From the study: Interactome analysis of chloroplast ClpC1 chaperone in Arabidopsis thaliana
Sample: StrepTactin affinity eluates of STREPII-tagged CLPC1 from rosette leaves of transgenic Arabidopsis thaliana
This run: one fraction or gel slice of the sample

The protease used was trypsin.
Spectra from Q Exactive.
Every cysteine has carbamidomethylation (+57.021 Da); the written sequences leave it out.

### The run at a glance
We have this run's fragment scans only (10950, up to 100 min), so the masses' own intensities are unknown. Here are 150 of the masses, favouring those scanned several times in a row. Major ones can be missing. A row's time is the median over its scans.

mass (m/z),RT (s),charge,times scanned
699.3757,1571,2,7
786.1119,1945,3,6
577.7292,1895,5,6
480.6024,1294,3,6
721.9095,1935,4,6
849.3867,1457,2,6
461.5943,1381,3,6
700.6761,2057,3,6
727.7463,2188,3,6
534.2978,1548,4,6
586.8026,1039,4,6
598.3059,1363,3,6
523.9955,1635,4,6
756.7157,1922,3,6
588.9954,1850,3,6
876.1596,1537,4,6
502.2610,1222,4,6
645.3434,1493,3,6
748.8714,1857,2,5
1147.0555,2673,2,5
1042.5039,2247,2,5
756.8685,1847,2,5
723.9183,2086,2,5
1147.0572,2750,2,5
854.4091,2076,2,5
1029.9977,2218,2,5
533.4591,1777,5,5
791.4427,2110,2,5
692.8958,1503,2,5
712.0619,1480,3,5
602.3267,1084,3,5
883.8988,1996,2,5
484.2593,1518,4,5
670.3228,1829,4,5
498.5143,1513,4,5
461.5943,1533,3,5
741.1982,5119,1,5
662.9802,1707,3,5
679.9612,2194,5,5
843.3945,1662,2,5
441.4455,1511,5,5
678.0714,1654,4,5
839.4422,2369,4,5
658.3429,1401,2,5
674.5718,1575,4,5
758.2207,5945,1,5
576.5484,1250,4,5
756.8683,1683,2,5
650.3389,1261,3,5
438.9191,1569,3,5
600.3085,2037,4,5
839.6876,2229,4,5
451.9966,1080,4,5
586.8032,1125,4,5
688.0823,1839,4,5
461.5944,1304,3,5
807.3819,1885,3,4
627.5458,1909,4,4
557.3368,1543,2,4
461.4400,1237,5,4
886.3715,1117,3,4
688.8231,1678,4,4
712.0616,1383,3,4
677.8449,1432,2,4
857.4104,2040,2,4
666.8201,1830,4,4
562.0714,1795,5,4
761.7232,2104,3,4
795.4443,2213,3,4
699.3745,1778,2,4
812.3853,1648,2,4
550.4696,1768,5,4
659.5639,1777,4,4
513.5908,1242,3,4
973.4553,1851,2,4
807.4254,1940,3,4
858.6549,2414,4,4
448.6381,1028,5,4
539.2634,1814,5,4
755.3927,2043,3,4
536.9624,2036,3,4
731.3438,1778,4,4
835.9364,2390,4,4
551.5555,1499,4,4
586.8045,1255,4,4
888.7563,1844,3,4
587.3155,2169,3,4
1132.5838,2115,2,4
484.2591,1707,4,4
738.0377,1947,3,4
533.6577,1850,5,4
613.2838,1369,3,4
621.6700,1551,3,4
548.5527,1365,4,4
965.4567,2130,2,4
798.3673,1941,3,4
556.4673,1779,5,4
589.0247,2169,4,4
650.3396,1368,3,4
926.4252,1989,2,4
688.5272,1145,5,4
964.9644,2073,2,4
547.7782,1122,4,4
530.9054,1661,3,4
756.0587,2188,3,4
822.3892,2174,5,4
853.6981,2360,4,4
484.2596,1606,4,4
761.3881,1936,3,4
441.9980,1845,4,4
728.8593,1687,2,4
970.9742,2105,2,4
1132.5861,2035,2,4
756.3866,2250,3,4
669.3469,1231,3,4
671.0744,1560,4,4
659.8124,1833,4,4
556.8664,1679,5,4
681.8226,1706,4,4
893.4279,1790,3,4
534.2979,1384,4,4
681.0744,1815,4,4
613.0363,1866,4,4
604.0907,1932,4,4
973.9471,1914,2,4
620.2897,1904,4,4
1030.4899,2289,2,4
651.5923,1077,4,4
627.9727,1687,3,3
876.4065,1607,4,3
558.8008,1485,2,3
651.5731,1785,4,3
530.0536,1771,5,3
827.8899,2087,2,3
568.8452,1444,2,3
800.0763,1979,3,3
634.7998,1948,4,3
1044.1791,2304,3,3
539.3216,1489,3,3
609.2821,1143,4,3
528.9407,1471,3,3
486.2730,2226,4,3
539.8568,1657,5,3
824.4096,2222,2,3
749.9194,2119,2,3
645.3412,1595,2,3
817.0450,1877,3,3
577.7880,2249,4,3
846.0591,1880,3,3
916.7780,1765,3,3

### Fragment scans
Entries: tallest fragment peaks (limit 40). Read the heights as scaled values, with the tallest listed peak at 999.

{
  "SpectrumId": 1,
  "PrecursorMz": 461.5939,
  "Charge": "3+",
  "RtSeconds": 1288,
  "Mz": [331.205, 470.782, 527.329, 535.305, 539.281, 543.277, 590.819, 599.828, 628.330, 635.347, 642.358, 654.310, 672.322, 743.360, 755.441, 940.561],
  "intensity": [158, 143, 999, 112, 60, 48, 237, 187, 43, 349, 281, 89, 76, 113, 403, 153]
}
Rank 1: LAEEGKLDPVVGR (99%)
Peak annotations:
y3 +VGR	331.205
y5 +PV	527.329
y6 +D	642.358
y7 +L	755.441
y9 +GK	940.561
y9 2+	470.782
y10 2+ +E	535.305
y11 2+ +E	599.828
y12 2+ +A	635.347
b6	628.330
y11-H2O 2+	590.819

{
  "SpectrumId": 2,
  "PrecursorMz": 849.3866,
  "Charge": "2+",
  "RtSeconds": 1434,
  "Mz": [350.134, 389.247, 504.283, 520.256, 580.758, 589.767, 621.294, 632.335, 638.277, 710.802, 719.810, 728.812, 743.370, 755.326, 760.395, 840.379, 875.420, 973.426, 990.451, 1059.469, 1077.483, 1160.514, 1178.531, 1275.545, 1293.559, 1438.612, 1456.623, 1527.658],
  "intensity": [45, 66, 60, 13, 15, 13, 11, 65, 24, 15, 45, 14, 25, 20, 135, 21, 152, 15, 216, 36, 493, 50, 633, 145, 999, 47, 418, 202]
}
Rank 1: GLAYDTSDDQQDITR (99%)
Peak annotations:
y3 +ITR	389.247
y4 +D	504.283
y5 +Q	632.335
y6 +Q	760.395
y7 +D	875.420
y8 +D	990.451
y9 +S	1077.483
y10 +T	1178.531
y10 2+	589.767
y11 +D	1293.559
y12 +Y	1456.623
y12 2+	728.812
y13 +A	1527.658
b6	621.294
y6-NH3	743.370
y8-NH3	973.426
y9-H2O	1059.469
y10-H2O	1160.514
y10-H2O 2+	580.758
y11-H2O	1275.545
y11-H2O 2+	638.277
y12-H2O	1438.612
y12-H2O 2+	719.810
y13-H2O 2+	755.326
prec-H2O 2+	840.379
int(AYD)	350.134

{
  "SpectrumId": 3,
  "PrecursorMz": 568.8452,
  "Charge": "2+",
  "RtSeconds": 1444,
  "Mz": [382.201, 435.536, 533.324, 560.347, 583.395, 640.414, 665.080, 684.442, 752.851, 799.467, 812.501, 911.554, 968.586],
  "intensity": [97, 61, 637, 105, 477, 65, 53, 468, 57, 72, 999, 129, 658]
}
Rank 1: APGVQTPVIVR (99%)
Peak annotations:
y5	583.395
y6 +T	684.442
y7 +Q	812.501
y8 +V	911.554
y9 +G	968.586
y10 2+ +P	533.324

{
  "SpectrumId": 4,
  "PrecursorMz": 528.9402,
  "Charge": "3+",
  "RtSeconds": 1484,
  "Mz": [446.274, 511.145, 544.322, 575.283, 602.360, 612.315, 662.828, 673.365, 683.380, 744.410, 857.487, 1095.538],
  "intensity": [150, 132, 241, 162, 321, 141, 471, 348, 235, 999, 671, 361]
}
Rank 1: FLTQSGTFKDGDLR (90%)
Peak annotations:
y5	575.283
y10	1095.538
y11 2+ +Q	612.315
y12 2+ +T	662.828

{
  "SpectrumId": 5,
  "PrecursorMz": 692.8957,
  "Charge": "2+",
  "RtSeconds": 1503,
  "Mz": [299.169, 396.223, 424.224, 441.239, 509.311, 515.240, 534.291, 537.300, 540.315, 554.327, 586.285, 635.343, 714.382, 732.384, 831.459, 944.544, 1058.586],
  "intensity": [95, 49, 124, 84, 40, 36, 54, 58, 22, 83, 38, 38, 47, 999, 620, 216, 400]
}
Rank 1: AAALNIVPTSTGAAK (90%)
Peak annotations:
y6	534.291
y7 +T	635.343
y8 +P	732.384
y9 +V	831.459
y10 +I	944.544
y11 +N	1058.586
b5	441.239
b6 +I	554.327
y8-H2O	714.382
b5-NH3	424.224
b6-NH3	537.300

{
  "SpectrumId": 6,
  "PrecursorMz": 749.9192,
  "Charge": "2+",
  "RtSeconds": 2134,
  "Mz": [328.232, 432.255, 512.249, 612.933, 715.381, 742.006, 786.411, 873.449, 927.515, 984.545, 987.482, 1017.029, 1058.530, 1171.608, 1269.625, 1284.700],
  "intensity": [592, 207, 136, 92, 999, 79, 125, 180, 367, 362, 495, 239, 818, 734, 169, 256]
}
Rank 1: TIILANSAPWIN[Deamidated]GK (90%)
Peak annotations:
y6	715.381
y7 +A	786.411
y8 +S	873.449
y9 +N	987.482
y10 +A	1058.530
y11 +L	1171.608
y12 +I	1284.700
int(PWIN[Deamidated])	512.249

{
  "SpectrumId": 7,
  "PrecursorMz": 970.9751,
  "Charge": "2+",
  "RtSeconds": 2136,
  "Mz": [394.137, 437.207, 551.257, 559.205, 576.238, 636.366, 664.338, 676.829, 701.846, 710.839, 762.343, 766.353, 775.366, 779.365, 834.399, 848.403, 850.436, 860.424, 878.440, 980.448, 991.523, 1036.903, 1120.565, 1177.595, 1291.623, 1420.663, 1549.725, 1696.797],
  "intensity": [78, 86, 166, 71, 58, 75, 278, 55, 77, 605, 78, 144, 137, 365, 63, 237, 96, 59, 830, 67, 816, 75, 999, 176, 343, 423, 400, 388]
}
Rank 1: LGEHNIDVLEGNEQFIN (99%)
Peak annotations:
b4	437.207
b5 +N	551.257
b6 +I	664.338
b7 +D	779.365
b8 +V	878.440
b9 +L	991.523
b10 +E	1120.565
b11 +G	1177.595
b12 +N	1291.623
b13 +E	1420.663
b13 2+	710.839
b15 2+ +QF	848.403
b7-NH3	762.343
b8-H2O	860.424
b13-H2O 2+	701.846
b14-NH3 2+	766.353
a8	850.436

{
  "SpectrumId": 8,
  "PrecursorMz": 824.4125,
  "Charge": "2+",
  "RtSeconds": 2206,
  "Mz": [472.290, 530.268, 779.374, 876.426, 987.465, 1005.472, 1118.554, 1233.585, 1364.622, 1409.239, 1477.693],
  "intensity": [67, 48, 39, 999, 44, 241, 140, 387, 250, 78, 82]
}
Rank 1: AVLMDLEPGTMDSLR (50%); AVLMDLEPGTMDSIR (50%)
The sequence fits with Ile and with Leu.
Peak annotations, taking the likeliest candidate:
y7	779.374
y8 +P	876.426
y9 +E	1005.472
y10 +L	1118.554
y11 +D	1233.585
y12 +M	1364.622
b5	530.268
y9-H2O	987.465

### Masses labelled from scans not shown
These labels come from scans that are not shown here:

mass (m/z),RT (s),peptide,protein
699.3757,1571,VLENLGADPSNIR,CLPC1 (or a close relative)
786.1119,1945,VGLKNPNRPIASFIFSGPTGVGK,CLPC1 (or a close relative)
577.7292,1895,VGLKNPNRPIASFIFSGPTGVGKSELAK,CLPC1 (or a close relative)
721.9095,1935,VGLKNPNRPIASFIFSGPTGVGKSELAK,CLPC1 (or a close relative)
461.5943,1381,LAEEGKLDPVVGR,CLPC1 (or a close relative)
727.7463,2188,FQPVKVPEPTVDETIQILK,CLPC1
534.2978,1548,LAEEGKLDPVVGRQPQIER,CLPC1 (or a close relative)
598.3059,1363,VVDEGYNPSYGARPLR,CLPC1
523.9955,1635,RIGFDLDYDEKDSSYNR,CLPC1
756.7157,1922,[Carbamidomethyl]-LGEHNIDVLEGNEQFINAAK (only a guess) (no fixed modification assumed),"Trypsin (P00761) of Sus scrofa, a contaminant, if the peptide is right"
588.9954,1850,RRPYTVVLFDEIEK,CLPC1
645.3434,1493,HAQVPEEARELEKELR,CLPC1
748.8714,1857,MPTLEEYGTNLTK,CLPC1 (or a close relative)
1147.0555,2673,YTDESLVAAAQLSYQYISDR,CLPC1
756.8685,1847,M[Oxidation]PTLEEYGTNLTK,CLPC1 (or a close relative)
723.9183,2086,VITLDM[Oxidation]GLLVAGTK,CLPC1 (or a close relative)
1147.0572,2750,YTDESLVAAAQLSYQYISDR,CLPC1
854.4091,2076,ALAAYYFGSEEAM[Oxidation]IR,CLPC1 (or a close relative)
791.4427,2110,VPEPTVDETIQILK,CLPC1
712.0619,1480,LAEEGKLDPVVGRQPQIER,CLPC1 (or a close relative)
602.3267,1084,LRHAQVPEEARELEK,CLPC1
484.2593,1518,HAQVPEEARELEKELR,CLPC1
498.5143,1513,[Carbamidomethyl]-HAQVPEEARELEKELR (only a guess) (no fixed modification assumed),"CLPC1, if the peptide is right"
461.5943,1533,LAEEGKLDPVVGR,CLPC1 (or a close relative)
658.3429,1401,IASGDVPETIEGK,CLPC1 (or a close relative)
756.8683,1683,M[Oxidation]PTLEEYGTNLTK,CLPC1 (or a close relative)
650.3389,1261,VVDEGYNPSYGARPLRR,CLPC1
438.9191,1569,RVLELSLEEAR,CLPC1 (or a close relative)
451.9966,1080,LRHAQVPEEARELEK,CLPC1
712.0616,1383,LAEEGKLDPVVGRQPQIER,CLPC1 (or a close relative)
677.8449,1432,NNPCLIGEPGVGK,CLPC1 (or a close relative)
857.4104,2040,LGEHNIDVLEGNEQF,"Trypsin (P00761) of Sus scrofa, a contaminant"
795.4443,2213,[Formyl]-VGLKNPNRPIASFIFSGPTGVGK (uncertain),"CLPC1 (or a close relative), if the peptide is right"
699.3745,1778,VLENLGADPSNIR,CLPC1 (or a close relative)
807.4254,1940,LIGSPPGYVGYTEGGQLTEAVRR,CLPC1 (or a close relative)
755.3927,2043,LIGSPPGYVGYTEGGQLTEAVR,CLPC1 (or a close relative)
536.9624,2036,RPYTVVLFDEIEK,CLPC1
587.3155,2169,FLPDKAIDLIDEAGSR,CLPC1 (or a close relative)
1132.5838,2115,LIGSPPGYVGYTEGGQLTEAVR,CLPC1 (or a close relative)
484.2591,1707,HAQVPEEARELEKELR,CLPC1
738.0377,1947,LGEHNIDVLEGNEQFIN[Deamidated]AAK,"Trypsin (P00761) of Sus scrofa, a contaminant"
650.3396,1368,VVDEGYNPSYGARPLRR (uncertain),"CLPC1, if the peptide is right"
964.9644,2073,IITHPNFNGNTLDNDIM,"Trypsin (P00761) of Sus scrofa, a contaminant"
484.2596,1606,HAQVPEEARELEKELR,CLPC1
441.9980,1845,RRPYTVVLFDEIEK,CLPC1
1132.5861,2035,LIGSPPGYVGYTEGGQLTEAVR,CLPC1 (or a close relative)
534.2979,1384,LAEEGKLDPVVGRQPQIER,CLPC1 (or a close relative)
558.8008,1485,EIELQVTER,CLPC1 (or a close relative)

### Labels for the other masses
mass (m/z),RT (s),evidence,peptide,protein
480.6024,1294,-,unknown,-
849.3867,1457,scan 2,GLAYDTSDDQQDITR,RCA
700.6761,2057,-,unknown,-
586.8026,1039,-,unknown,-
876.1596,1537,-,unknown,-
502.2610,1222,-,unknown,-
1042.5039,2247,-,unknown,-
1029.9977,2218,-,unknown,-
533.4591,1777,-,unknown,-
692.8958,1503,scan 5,AAALNIVPTSTGAAK,GAPA1 (or a close relative)
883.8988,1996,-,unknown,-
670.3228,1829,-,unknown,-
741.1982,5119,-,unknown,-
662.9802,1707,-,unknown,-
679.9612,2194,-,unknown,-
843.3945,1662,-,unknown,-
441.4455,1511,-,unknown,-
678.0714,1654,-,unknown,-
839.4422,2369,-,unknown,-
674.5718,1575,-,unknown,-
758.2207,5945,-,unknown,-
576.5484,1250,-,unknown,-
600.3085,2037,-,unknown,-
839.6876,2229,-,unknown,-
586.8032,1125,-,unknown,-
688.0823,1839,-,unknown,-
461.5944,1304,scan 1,LAEEGKLDPVVGR,CLPC1 (or a close relative)
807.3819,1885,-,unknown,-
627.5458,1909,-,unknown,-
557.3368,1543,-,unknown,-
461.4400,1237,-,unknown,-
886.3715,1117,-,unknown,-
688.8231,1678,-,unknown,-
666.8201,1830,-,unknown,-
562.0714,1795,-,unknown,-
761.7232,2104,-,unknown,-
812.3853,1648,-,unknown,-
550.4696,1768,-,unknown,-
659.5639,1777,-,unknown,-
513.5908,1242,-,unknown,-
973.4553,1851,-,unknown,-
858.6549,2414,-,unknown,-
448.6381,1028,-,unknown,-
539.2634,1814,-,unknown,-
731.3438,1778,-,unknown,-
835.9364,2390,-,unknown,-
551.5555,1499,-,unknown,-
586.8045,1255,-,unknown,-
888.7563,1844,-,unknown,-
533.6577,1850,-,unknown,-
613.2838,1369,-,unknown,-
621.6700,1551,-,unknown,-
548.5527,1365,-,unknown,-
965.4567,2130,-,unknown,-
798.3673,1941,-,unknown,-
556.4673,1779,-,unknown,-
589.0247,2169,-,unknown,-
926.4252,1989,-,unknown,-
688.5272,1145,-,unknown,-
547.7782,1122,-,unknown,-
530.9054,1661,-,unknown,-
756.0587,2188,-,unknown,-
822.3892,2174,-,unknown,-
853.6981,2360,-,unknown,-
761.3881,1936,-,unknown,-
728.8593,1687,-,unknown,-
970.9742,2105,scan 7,LGEHNIDVLEGNEQFIN,"Trypsin (P00761) of Sus scrofa, a contaminant"
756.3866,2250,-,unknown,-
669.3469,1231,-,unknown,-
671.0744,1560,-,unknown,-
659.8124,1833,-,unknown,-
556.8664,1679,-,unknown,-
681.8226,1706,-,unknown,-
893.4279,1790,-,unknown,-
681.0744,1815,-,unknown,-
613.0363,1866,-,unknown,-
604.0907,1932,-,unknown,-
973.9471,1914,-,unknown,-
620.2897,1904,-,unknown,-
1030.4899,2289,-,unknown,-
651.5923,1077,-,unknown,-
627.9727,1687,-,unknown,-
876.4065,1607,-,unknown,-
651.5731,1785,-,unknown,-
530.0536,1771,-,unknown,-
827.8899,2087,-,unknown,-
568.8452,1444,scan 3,APGVQTPVIVR,CAT3 (or a close relative)
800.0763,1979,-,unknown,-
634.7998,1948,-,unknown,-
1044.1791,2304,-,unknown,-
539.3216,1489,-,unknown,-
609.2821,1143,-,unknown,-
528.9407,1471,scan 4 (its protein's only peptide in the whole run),FLTQSGTFKDGDLR,MKK2 (or a close relative) (rests on one peptide)
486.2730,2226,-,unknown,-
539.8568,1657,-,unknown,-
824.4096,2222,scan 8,AVLMDLEPGTMDSLR (I or L uncertain),TUBB4 (or a close relative)
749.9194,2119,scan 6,TIILANSAPWIN[Deamidated]GK,SKS4
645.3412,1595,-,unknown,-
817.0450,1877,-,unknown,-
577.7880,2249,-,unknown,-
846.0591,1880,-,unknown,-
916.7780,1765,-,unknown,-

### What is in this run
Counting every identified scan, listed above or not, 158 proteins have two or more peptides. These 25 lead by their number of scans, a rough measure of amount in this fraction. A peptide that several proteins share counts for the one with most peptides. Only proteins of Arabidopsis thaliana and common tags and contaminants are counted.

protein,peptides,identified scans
"Chaperone protein ClpC1, chloroplastic (CLPC1, Q9FI56)",104,570
"Trypsin (P00761, Sus scrofa), a common contaminant",25,128
"Ribulose bisphosphate carboxylase/oxygenase activase, chloroplastic (RCA, P10896)",18,43
"Clathrin heavy chain 1 (CHC1, Q0WNJ6)",19,30
"Keratin, type II cytoskeletal 1 (KRT1, P04264, Homo sapiens), a common contaminant",14,20
"Lipoxygenase 2, chloroplastic (LOX2, P38418)",13,20
"Elongation factor 1-alpha 1 (A1, P0DH99)",10,20
"At4g22010 (SKS4, O65449)",9,19
"Coatomer subunit alpha-2 (At2g21390, Q9SJT9)",14,17
"Ferredoxin-dependent glutamate synthase 1, chloroplastic/mitochondrial (GLU1, Q9ZNZ7)",12,15
"Ribulose bisphosphate carboxylase large chain (rbcL, O03042)",10,15
"Eukaryotic initiation factor 4A-2 (TIF4A-2, P41377)",9,15
"Tripeptidyl-peptidase 2 (TPP2, F4JVN6)",14,14
"ATP synthase subunit alpha, chloroplastic (atpA, P56757)",9,14
"Leucine--tRNA ligase, cytoplasmic (At1g09620, F4I116)",9,12
"Tubulin beta-4 chain (TUBB4, P24636) (or a close relative)",7,12
"Protein transport protein SEC31 homolog B (SEC31B, Q8L611)",8,11
"Glyceraldehyde-3-phosphate dehydrogenase GAPA1, chloroplastic (GAPA1, P25856)",8,11
"Keratin, type II cytoskeletal 2 epidermal (KRT2, P35908, Homo sapiens), a common contaminant",7,11
"Elongation factor 2 (LOS1, Q9ASR1)",9,10
"Keratin, type I cytoskeletal 10 (KRT10, P13645, Homo sapiens), a common contaminant",9,10
"Actin-7 (ACT7, P53492)",7,10
"Heat shock protein 90-2 (HSP90-2, P55737) (or a close relative)",6,10
"Tubulin alpha-2 chain (TUBA2, B9DGT7)",6,10
"26S proteasome non-ATPase regulatory subunit 1 homolog A (RPN2A, O48844)",6,10